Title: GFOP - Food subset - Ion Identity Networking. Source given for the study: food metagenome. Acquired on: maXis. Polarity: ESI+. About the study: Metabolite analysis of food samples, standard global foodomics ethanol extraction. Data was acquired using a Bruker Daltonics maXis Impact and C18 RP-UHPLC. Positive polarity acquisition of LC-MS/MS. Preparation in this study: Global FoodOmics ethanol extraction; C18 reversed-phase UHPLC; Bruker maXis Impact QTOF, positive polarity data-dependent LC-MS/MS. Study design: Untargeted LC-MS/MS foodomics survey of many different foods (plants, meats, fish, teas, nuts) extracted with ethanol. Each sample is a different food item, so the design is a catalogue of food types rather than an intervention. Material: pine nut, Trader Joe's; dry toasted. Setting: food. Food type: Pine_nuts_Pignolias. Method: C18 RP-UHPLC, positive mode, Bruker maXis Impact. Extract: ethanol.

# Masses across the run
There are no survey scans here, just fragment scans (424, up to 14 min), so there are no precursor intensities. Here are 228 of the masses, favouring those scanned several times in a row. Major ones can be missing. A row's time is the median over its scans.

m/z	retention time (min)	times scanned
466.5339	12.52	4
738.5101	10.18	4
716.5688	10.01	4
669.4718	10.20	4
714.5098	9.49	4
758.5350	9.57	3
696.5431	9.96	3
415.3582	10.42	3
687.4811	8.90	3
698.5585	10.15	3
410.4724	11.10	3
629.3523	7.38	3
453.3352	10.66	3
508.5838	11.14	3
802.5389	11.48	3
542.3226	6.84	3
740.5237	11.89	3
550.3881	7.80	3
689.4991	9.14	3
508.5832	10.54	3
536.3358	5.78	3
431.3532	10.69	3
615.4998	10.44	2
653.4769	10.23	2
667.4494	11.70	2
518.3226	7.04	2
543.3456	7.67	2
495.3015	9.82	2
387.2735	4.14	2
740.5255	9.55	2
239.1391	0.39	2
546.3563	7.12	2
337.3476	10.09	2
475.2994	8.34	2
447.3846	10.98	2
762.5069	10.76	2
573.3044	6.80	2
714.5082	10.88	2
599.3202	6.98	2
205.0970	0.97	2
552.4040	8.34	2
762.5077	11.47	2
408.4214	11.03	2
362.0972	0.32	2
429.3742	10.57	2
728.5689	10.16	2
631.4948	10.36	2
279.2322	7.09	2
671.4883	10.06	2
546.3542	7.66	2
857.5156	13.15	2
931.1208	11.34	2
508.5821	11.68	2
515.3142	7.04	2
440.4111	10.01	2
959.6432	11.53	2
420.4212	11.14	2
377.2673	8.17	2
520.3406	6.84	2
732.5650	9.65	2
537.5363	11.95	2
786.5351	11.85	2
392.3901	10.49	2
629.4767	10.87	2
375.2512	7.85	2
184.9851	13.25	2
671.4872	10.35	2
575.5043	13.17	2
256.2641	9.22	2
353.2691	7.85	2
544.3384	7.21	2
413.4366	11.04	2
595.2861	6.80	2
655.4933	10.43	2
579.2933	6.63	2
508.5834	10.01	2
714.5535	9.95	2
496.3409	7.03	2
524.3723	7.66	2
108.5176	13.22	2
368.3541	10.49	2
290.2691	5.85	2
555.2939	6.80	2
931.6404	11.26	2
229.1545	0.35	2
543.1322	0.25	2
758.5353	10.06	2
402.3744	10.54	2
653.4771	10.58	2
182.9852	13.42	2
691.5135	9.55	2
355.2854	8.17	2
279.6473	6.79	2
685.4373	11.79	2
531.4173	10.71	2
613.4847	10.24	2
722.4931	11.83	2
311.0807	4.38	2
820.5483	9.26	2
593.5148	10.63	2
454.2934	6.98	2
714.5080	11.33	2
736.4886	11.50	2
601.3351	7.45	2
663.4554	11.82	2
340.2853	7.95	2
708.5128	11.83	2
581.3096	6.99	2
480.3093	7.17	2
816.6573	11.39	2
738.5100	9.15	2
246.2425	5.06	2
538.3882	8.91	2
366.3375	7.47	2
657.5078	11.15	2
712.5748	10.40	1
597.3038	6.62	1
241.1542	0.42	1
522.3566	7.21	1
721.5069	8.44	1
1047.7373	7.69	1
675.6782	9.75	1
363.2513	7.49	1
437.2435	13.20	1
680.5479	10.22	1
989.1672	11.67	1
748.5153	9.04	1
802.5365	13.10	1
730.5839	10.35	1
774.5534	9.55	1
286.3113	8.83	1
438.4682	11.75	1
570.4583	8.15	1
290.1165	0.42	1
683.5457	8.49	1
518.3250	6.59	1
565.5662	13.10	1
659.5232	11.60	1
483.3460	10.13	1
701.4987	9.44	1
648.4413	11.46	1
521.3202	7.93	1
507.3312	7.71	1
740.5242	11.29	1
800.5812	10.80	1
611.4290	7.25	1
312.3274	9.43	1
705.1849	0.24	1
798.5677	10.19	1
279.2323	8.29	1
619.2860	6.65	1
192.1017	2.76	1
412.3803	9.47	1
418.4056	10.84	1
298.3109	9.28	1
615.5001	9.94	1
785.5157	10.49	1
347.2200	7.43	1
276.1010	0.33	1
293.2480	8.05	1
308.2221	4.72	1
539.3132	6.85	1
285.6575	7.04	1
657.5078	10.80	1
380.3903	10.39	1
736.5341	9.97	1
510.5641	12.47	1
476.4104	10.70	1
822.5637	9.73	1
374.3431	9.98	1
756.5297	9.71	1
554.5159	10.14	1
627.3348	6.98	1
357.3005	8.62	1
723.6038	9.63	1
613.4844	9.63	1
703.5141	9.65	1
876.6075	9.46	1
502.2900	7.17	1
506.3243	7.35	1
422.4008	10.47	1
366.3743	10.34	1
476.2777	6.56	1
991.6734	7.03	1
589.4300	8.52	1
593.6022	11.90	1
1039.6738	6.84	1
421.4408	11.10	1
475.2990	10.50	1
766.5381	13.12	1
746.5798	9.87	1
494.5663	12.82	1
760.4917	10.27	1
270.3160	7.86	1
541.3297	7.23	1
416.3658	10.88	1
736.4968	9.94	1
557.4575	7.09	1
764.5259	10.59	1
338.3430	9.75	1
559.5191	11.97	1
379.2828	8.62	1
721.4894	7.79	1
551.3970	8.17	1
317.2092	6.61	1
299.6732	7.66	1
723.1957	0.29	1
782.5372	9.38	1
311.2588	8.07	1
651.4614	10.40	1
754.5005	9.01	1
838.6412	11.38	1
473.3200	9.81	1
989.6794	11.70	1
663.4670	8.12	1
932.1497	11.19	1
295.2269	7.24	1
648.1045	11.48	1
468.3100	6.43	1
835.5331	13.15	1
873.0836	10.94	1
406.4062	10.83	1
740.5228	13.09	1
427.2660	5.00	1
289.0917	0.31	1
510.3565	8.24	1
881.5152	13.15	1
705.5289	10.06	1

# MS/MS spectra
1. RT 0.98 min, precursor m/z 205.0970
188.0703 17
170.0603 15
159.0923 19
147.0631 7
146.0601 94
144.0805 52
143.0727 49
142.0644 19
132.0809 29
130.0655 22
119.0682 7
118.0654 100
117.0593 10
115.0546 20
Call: [M+H]+, C11H12N2O2, NC(Cc1c[nH]c2ccccc12)C(=O)O, Tryptophan [level 2]. Compound class: Organoheterocyclic compounds / Indoles and derivatives.
Assigned peaks: m/z 115.0546 C9H7+; m/z 118.0654 C8H8N+ from *c1c[nH]c2ccccc12; m/z 130.0655 C9H8N+ indolylmethyl (quinolinium); m/z 132.0809 C9H10N+ from *Cc1c[nH]c2ccccc12; m/z 143.0727 C10H9N+•; m/z 144.0805 C10H10N+; m/z 146.0601 C9H8NO+; m/z 159.0923 C10H11N2+ tryptophan immonium; m/z 170.0603 C11H8NO+; m/z 188.0703 C11H10NO2+

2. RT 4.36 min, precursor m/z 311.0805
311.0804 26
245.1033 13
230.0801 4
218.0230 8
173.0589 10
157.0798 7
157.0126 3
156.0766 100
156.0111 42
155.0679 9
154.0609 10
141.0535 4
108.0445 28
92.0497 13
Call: Likely Sulfadimethoxine, COc1cc(NS(=O)(=O)c2ccc(N)cc2)nc(OC)n1 (C12H14N4O4S, [M+H]+). Likely class: Benzene and substituted derivatives.
Possible structures for C12H14N4O4S [M+H]+ (probability): Sulfadimethoxine, COc1cc(NS(=O)(=O)c2ccc(N)cc2)nc(OC)n1: 0.79; sulphamoprine, COc1cc(OC)nc(NS(=O)(=O)c2ccc(N)cc2)n1: 0.09; Sulfadoxine, COc1ncnc(NS(=O)(=O)c2ccc(N)cc2)c1OC: 0.05; other: 0.07
Assigned peaks: m/z 92.0497 C6H6N+ from *c1ccc(N)cc1; m/z 108.0445 C6H6NO+; m/z 154.0609 C6H8N3O2+ from *Nc1cc(OC)nc(OC)n1; m/z 156.0111 C6H6NO2S+ from *S(=O)(=O)c1ccc(N)cc1; m/z 156.0766 C6H10N3O2+ from *Nc1cc(OC)nc(OC)n1; m/z 218.0230 C6H8N3O4S+ from *S(=O)(=O)Nc1cc(OC)nc(OC)n1; m/z 245.1033 C12H13N4O2+; m/z 311.0804 C12H15N4O4S+ (precursor)

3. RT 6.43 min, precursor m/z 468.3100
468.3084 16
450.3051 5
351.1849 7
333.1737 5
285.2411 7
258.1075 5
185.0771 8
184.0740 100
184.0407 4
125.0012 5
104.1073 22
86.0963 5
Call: Level 3: LPC 14:0 | C22H46NO7P | [M+H]+.
Assigned peaks: m/z 86.0963 C5H12N+; m/z 104.1073 C5H14NO+; m/z 184.0740 C5H15NO4P+; m/z 468.3084 C22H47NO7P+ (precursor)

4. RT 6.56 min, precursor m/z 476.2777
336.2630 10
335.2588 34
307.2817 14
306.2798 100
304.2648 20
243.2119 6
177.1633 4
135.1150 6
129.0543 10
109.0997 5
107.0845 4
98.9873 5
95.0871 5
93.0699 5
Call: Fragments are those of a lysophosphatidylethanolamine. Mass fits LPE 18:3, C23H42NO7P, as [M+H]+.
Assigned peaks: m/z 93.0699 C7H9+; m/z 129.0543 C6H9O3+; m/z 177.1633 C13H21+; m/z 243.2119 C18H27+; m/z 304.2648 C20H34NO+; m/z 306.2798 C20H36NO+; m/z 335.2588 C21H35O3+

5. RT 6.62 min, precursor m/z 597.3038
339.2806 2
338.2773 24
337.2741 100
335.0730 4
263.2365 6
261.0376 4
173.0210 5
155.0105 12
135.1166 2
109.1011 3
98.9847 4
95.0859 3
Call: A weak lead: LPI 18:2, C27H49O12P, [M+H]+.
Assigned peaks: m/z 98.9847 H4O4P+; m/z 155.0105 C3H8O5P+; m/z 173.0210 C3H10O6P+; m/z 263.2365 C18H31O+; m/z 337.2741 C21H37O3+

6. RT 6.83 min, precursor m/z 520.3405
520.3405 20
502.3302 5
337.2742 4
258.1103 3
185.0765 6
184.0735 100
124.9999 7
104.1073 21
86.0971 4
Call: LPC 18:2, C26H50NO7P, [M+H]+; lysophosphatidylcholine by its class-specific fragments.
Assigned peaks: m/z 104.1073 C5H14NO+; m/z 124.9999 C2H6O4P+; m/z 184.0735 C5H15NO4P+; m/z 502.3302 C26H49NO6P+; m/z 520.3405 C26H51NO7P+ (precursor)

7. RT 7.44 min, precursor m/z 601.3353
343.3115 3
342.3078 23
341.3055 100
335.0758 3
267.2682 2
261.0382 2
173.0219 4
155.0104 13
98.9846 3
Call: Probably LPI 18:0, C27H53O12P, as [M+H]+.
Assigned peaks: m/z 155.0104 C3H8O5P+; m/z 341.3055 C21H41O3+

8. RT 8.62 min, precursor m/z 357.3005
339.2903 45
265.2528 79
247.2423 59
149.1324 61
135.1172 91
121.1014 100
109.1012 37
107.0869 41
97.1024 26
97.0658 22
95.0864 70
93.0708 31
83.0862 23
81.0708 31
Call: C21H40O4, seen as [M+H]+: MG 18:1. The chain is known only by its carbons and double bonds. Class: monoacylglycerol.
Assigned peaks: m/z 81.0708 C6H9+; m/z 83.0862 C6H11+; m/z 93.0708 C7H9+; m/z 95.0864 C7H11+; m/z 97.0658 C6H9O+; m/z 97.1024 C7H13+; m/z 109.1012 C8H13+; m/z 121.1014 C9H13+; m/z 135.1172 C10H15+; m/z 149.1324 C11H17+; m/z 247.2423 C18H31+; m/z 265.2528 C18H33O+; m/z 339.2903 C21H39O3+

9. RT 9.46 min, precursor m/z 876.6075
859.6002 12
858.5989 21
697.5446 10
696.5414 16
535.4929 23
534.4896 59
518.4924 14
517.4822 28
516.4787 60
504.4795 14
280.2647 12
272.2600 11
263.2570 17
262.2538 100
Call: A weak lead: Hex2Cer 34:2;O3, C46H85NO14, [M+H]+.
Assigned peaks: m/z 262.2538 C18H32N+; m/z 272.2600 C16H34NO2+; m/z 280.2647 C18H34NO+; m/z 504.4795 C33H62NO2+; m/z 516.4787 C34H62NO2+; m/z 518.4924 C34H64NO2+; m/z 534.4896 C34H64NO3+; m/z 696.5414 C40H74NO8+; m/z 697.5446 C44H73O6+; m/z 858.5989 C46H84NO13+; m/z 859.6002 C46H85NO13+•

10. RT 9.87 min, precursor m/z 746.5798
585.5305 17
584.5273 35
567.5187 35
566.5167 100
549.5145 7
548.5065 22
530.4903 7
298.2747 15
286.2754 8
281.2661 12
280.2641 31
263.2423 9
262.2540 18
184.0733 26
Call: A weak lead: HexCer 35:1;O4, C41H79NO10, [M+H]+.
Assigned peaks: m/z 262.2540 C18H32N+; m/z 280.2641 C18H34NO+; m/z 286.2754 C17H36NO2+; m/z 298.2747 C18H36NO2+; m/z 548.5065 C35H66NO3+; m/z 566.5167 C35H68NO4+; m/z 584.5273 C35H70NO5+

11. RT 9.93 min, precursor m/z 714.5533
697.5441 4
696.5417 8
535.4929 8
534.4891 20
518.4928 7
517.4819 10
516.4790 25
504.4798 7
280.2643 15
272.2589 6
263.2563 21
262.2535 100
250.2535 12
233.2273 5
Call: A weak lead: HexCer 34:2;O3, C40H75NO9, [M+H]+.
Assigned peaks: m/z 233.2273 C17H29+; m/z 250.2535 C17H32N+; m/z 262.2535 C18H32N+; m/z 272.2589 C16H34NO2+; m/z 280.2643 C18H34NO+; m/z 504.4798 C33H62NO2+; m/z 516.4790 C34H62NO2+; m/z 518.4928 C34H64NO2+; m/z 534.4891 C34H64NO3+; m/z 696.5417 C40H74NO8+

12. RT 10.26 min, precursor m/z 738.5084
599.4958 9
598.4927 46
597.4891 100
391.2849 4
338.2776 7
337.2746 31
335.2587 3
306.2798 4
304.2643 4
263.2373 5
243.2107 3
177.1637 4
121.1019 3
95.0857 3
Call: Level 3: PE 36:5 | C41H72NO8P | [M+H]+. Only the total of carbons and double bonds is known.
Assigned peaks: m/z 263.2373 C18H31O+; m/z 306.2798 C20H36NO+; m/z 337.2746 C21H37O3+; m/z 597.4891 C39H65O4+

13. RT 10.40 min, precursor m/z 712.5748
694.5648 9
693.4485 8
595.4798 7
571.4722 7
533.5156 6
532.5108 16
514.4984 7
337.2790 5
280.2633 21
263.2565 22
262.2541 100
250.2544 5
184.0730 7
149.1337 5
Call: A weak lead: HexCer 35:2;O2, C41H77NO8, [M+H]+.
Assigned peaks: m/z 149.1337 C11H17+; m/z 250.2544 C17H32N+; m/z 262.2541 C18H32N+; m/z 280.2633 C18H34NO+; m/z 514.4984 C35H64NO+; m/z 532.5108 C35H66NO2+; m/z 694.5648 C41H76NO7+

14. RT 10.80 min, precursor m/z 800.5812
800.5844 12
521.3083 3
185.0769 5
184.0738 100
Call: Probably PC 36:3;O, C44H82NO9P, as [M+H]+.
Assigned peaks: m/z 184.0738 C5H15NO4P+; m/z 800.5844 C44H83NO9P+ (precursor)

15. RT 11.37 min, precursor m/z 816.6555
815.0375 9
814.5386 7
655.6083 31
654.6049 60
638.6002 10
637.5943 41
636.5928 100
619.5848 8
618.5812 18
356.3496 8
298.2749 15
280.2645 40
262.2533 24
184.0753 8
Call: A weak lead: HexCer 40:1;O4, C46H89NO10, [M+H]+.
Assigned peaks: m/z 184.0753 C12H10NO+; m/z 262.2533 C18H32N+; m/z 280.2645 C18H34NO+; m/z 298.2749 C18H36NO2+; m/z 618.5812 C40H76NO3+; m/z 636.5928 C40H78NO4+; m/z 654.6049 C40H80NO5+

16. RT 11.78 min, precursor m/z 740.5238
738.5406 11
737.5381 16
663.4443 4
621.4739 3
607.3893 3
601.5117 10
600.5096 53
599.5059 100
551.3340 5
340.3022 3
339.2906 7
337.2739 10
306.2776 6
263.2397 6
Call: phosphatidylethanolamine; PE 36:4; C41H74NO8P; [M+H]+. Sum composition; the individual chains are not resolved.
Assigned peaks: m/z 337.2739 C21H37O3+; m/z 339.2906 C21H39O3+; m/z 599.5059 C39H67O4+

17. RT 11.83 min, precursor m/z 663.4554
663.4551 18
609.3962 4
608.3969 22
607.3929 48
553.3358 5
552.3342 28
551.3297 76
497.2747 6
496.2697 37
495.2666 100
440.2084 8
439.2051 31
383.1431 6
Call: Tris(2,4-di-tert-butylphenyl)phosphate, C42H63O4P, [M+H]+, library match (level 2). SMILES CC(C)(C)c1ccc(OP(=O)(Oc2ccc(C(C)(C)C)cc2C(C)(C)C)Oc2ccc(C(C)(C)C)cc2C(C)(C)C)c(C(C)(C)C)c1 Isomers are not excluded. (Organic acids and derivatives / Organic phosphoric acids and derivatives).
Assigned peaks: m/z 383.1431 C22H24O4P+; m/z 439.2051 C26H32O4P+; m/z 495.2666 C30H40O4P+; m/z 551.3297 C34H48O4P+; m/z 607.3929 C38H56O4P+; m/z 663.4551 C42H64O4P+ (precursor)

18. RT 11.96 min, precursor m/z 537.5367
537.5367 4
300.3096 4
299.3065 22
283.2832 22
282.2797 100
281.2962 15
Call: [M+H]+ of C34H68N2O2; a weak lead is N-[2-(hexadecanoylamino)ethyl]hexadecanamide, CCCCCCCCCCCCCCCC(=O)NCCNC(=O)CCCCCCCCCCCCCCC or something close to it. Likely class: Fatty Acyls.
Assigned peaks: m/z 281.2962 C18H37N2+; m/z 282.2797 C18H36NO+; m/z 299.3065 C18H39N2O+; m/z 537.5367 C34H69N2O2+ (precursor)

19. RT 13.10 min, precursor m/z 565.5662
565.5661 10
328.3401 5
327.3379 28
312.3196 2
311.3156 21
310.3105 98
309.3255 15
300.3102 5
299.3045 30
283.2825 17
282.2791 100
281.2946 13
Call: [M+H]+ of C36H72N2O2; probably N-[2-(hexadecanoylamino)ethyl]octadecanamide, CCCCCCCCCCCCCCCCCC(=O)NCCNC(=O)CCCCCCCCCCCCCCC or a near isomer. Likely class: Fatty Acyls.
Assigned peaks: m/z 282.2791 C18H36NO+; m/z 310.3105 C20H40NO+; m/z 327.3379 C20H43N2O+; m/z 565.5661 C36H73N2O2+ (precursor)

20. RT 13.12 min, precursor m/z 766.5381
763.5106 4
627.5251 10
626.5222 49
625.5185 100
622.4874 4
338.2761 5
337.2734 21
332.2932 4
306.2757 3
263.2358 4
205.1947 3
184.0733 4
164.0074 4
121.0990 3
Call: [M+H]+ of PE 38:5, C43H76NO8P (rule-based lipid annotation).
Assigned peaks: m/z 337.2734 C21H37O3+

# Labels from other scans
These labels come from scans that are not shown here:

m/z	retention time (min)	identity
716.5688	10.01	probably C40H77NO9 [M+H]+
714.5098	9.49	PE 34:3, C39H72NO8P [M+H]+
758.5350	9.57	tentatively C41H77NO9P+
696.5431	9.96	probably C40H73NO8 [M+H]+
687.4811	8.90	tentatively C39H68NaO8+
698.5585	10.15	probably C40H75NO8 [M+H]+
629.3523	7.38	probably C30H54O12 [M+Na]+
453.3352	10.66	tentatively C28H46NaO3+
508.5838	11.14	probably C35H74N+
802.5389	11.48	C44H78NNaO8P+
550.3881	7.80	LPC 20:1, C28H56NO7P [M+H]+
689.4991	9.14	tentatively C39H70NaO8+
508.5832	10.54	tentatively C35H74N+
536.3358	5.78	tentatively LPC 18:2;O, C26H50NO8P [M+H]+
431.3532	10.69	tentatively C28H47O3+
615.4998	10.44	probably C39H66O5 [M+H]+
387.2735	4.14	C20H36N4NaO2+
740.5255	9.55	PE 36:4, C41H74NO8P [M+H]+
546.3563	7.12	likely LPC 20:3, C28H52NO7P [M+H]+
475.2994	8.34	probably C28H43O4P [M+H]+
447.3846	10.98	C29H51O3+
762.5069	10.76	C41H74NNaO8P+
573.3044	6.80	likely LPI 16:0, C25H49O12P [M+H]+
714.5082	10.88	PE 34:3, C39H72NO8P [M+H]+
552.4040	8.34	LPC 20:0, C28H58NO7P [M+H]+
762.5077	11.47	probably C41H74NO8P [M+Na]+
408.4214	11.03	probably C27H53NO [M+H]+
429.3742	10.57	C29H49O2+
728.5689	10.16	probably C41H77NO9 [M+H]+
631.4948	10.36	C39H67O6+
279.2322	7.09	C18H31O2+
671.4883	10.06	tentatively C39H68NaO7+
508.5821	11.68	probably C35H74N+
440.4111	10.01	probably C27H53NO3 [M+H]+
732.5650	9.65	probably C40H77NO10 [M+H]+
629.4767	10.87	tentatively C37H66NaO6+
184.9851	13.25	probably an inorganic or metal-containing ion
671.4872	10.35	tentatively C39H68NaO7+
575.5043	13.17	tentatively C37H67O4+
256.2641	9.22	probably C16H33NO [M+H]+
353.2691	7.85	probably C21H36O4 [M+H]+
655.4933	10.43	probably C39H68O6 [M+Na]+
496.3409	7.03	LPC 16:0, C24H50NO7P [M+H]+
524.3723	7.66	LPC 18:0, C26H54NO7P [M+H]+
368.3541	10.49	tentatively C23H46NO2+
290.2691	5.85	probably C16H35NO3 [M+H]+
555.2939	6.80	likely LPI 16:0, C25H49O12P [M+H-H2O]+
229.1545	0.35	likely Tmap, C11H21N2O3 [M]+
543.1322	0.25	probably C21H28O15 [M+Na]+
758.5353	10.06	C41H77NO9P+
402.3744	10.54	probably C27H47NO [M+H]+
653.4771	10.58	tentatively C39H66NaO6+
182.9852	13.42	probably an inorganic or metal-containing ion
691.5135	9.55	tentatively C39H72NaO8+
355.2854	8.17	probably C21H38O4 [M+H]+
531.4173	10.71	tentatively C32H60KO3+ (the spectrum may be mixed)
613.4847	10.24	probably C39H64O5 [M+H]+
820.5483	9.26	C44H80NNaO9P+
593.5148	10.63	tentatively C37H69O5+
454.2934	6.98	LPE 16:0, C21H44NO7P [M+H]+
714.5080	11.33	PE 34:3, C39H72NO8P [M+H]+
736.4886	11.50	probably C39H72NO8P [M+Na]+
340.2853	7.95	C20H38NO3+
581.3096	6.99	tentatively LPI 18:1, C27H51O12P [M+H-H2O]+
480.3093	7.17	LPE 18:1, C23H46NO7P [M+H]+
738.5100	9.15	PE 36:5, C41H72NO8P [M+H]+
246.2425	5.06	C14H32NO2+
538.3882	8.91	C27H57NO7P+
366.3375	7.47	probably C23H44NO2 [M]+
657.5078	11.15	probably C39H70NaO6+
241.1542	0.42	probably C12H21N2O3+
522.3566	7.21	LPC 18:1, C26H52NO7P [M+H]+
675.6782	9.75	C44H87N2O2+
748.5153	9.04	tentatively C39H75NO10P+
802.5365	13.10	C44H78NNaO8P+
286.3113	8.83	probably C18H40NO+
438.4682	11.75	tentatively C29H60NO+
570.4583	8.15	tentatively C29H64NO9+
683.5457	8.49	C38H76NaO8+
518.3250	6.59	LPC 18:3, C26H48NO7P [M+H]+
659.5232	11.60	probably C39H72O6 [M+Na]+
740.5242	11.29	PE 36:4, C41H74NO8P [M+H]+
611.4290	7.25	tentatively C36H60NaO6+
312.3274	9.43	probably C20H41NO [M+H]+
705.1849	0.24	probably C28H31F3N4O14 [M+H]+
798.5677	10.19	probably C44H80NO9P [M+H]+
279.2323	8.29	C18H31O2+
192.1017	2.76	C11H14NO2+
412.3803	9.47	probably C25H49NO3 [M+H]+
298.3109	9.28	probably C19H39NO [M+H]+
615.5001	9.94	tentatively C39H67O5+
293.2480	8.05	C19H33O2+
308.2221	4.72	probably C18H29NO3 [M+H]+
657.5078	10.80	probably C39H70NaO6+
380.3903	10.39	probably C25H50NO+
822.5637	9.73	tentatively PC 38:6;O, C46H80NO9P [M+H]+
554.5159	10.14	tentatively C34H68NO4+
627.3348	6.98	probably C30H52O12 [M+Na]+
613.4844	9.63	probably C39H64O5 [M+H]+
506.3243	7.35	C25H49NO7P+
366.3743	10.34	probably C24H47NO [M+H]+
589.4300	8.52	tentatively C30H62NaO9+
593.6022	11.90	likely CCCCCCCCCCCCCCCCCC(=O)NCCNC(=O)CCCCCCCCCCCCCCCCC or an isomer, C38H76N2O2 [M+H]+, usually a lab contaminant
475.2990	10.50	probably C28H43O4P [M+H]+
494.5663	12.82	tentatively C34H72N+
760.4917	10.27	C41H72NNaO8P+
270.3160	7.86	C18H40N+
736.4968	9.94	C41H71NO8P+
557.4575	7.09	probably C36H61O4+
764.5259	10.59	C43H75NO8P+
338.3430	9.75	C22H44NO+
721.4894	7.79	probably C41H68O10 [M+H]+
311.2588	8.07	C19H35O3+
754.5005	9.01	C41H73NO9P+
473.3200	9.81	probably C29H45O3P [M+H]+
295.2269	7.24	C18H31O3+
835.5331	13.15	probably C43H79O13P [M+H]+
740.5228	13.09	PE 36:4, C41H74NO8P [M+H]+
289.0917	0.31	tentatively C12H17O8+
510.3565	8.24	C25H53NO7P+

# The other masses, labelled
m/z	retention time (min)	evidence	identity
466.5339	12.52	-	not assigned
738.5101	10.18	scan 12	PE 36:5, C41H72NO8P [M+H]+
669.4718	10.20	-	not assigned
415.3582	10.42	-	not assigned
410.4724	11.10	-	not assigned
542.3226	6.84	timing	probably [M+Na]+ of the molecule that gives 520.3406 (LPC 18:2)
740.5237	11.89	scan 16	PE 36:4, C41H74NO8P [M+H]+
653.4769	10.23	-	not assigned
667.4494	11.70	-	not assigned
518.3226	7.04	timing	probably [M+Na]+ of the molecule that gives 496.3409 (LPC 16:0)
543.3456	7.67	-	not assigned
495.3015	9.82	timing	probably [M+Na]+ of the molecule that gives 473.3200 (C29H45O3P)
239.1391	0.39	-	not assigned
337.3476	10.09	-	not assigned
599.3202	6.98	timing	probably [M+H]+ of the molecule that gives 581.3096 (tentatively LPI 18:1)
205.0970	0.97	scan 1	putatively Tryptophan, C11H12N2O2 [M+H]+
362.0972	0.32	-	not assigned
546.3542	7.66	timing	probably [M+Na]+ of the molecule that gives 524.3723 (LPC 18:0)
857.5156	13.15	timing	probably [M+Na]+ of the molecule that gives 835.5331 (C43H79O13P)
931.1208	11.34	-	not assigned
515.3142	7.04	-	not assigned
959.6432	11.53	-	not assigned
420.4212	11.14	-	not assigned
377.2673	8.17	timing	probably [M+Na]+ of the molecule that gives 355.2854 (C21H38O4)
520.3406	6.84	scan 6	LPC 18:2, C26H50NO7P [M+H]+
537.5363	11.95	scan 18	tentatively N-[2-(hexadecanoylamino)ethyl]hexadecanamide or an isomer, C34H68N2O2 [M+H]+, usually a lab contaminant
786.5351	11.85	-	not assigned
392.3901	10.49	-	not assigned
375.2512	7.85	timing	probably [M+Na]+ of the molecule that gives 353.2691 (C21H36O4)
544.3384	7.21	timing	probably [M+Na]+ of the molecule that gives 522.3566 (LPC 18:1)
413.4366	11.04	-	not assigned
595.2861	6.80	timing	probably [M+Na]+ of the molecule that gives 573.3044 (likely LPI 16:0)
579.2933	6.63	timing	probably [M+H-H2O]+ of the molecule that gives 597.3038 (tentatively LPI 18:2)
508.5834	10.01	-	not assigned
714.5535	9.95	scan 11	tentatively HexCer 34:2;O3, C40H75NO9 [M+H]+
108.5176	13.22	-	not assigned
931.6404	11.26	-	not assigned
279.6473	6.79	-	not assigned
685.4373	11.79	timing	probably [M+Na]+ of the molecule that gives 663.4554 (putatively Tris(2,4-di-tert-butylphenyl)phosphate), usually a lab contaminant
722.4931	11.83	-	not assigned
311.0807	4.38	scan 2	likely Sulfadimethoxine, C12H14N4O4S [M+H]+, often an added standard
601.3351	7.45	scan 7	likely LPI 18:0, C27H53O12P [M+H]+
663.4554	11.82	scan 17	putatively Tris(2,4-di-tert-butylphenyl)phosphate, C42H63O4P [M+H]+, usually a lab contaminant
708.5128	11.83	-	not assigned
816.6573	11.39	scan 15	tentatively HexCer 40:1;O4, C46H89NO10 [M+H]+
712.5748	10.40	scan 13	tentatively HexCer 35:2;O2, C41H77NO8 [M+H]+
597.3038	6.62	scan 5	tentatively LPI 18:2, C27H49O12P [M+H]+
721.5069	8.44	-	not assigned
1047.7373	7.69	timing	probably [2M+H]+ of the molecule that gives 524.3723 (LPC 18:0)
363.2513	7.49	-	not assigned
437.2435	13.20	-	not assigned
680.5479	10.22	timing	probably [M+H-H2O]+ of the molecule that gives 698.5585 (C40H75NO8)
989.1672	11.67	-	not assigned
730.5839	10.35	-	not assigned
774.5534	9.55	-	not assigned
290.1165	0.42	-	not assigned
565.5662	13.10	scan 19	likely N-[2-(hexadecanoylamino)ethyl]octadecanamide or an isomer, C36H72N2O2 [M+H]+, usually a lab contaminant
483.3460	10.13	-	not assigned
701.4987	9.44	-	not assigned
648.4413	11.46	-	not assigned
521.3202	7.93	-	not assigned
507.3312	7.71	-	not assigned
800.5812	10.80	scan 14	likely PC 36:3;O, C44H82NO9P [M+H]+
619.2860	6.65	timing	probably [M+Na]+ of the molecule that gives 597.3038 (tentatively LPI 18:2)
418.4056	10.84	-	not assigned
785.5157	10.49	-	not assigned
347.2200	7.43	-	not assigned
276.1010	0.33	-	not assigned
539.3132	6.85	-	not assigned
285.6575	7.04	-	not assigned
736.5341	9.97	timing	probably [M+Na]+ of the molecule that gives 714.5535 (tentatively HexCer 34:2;O3)
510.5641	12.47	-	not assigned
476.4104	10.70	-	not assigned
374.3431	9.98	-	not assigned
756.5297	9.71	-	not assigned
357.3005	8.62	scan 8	putatively MG 18:1, C21H40O4 [M+H]+
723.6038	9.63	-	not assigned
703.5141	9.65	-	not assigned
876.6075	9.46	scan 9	tentatively Hex2Cer 34:2;O3, C46H85NO14 [M+H]+
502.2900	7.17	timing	probably [M+Na]+ of the molecule that gives 480.3093 (LPE 18:1)
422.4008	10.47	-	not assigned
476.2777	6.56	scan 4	LPE 18:3, C23H42NO7P [M+H]+
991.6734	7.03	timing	probably [2M+H]+ of the molecule that gives 496.3409 (LPC 16:0)
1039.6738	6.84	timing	probably [2M+H]+ of the molecule that gives 520.3406 (LPC 18:2)
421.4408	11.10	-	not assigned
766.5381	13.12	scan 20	PE 38:5, C43H76NO8P [M+H]+
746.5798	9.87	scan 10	tentatively HexCer 35:1;O4, C41H79NO10 [M+H]+
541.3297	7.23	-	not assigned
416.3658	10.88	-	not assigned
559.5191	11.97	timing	probably [M+Na]+ of the molecule that gives 537.5363 (tentatively N-[2-(hexadecanoylamino)ethyl]hexadecanamide or an isomer), usually a lab contaminant
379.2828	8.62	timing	probably [M+Na]+ of the molecule that gives 357.3005 (putatively MG 18:1)
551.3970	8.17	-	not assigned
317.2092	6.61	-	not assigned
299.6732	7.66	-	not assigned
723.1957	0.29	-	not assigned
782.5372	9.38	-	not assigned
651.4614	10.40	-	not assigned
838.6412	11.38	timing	probably [M+Na]+ of the molecule that gives 816.6573 (tentatively HexCer 40:1;O4)
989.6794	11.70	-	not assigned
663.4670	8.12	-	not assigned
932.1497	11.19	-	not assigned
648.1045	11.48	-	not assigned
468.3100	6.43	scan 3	LPC 14:0, C22H46NO7P [M+H]+
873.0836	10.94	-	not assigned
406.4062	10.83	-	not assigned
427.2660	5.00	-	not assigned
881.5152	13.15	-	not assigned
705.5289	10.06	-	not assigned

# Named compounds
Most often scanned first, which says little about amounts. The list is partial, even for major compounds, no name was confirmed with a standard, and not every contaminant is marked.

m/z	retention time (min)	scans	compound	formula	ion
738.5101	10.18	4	PE 36:5	C41H72NO8P	[M+H]+
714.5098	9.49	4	PE 34:3	C39H72NO8P	[M+H]+
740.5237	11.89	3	PE 36:4	C41H74NO8P	[M+H]+
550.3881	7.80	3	LPC 20:1	C28H56NO7P	[M+H]+
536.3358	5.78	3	tentatively LPC 18:2;O	C26H50NO8P	[M+H]+
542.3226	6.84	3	LPC 18:2	C26H50NO7P	probably [M+Na]+
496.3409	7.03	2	LPC 16:0	C24H50NO7P	[M+H]+
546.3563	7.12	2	likely LPC 20:3	C28H52NO7P	[M+H]+
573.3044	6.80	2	likely LPI 16:0	C25H49O12P	[M+H]+
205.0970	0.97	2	putatively Tryptophan	C11H12N2O2	[M+H]+
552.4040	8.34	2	LPC 20:0	C28H58NO7P	[M+H]+
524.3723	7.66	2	LPC 18:0	C26H54NO7P	[M+H]+
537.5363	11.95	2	tentatively N-[2-(hexadecanoylamino)ethyl]hexadecanamide or an isomer, usually a lab contaminant	C34H68N2O2	[M+H]+
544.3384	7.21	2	LPC 18:1	C26H52NO7P	probably [M+Na]+
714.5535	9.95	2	tentatively HexCer 34:2;O3	C40H75NO9	[M+H]+
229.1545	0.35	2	likely Tmap	C11H21N2O3	[M]+
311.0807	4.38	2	likely Sulfadimethoxine, often an added standard	C12H14N4O4S	[M+H]+
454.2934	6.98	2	LPE 16:0	C21H44NO7P	[M+H]+
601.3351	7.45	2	likely LPI 18:0	C27H53O12P	[M+H]+
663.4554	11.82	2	putatively Tris(2,4-di-tert-butylphenyl)phosphate, usually a lab contaminant	C42H63O4P	[M+H]+
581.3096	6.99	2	tentatively LPI 18:1	C27H51O12P	[M+H-H2O]+
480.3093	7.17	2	LPE 18:1	C23H46NO7P	[M+H]+
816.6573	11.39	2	tentatively HexCer 40:1;O4	C46H89NO10	[M+H]+
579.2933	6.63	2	tentatively LPI 18:2	C27H49O12P	probably [M+H-H2O]+
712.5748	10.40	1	tentatively HexCer 35:2;O2	C41H77NO8	[M+H]+
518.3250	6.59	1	LPC 18:3	C26H48NO7P	[M+H]+
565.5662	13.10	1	likely N-[2-(hexadecanoylamino)ethyl]octadecanamide or an isomer, usually a lab contaminant	C36H72N2O2	[M+H]+
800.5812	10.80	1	likely PC 36:3;O	C44H82NO9P	[M+H]+
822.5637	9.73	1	tentatively PC 38:6;O	C46H80NO9P	[M+H]+
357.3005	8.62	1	putatively MG 18:1	C21H40O4	[M+H]+
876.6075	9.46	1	tentatively Hex2Cer 34:2;O3	C46H85NO14	[M+H]+
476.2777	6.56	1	LPE 18:3	C23H42NO7P	[M+H]+
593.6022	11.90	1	likely CCCCCCCCCCCCCCCCCC(=O)NCCNC(=O)CCCCCCCCCCCCCCCCC or an isomer, usually a lab contaminant	C38H76N2O2	[M+H]+
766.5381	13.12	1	PE 38:5	C43H76NO8P	[M+H]+
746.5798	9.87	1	tentatively HexCer 35:1;O4	C41H79NO10	[M+H]+
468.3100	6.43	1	LPC 14:0	C22H46NO7P	[M+H]+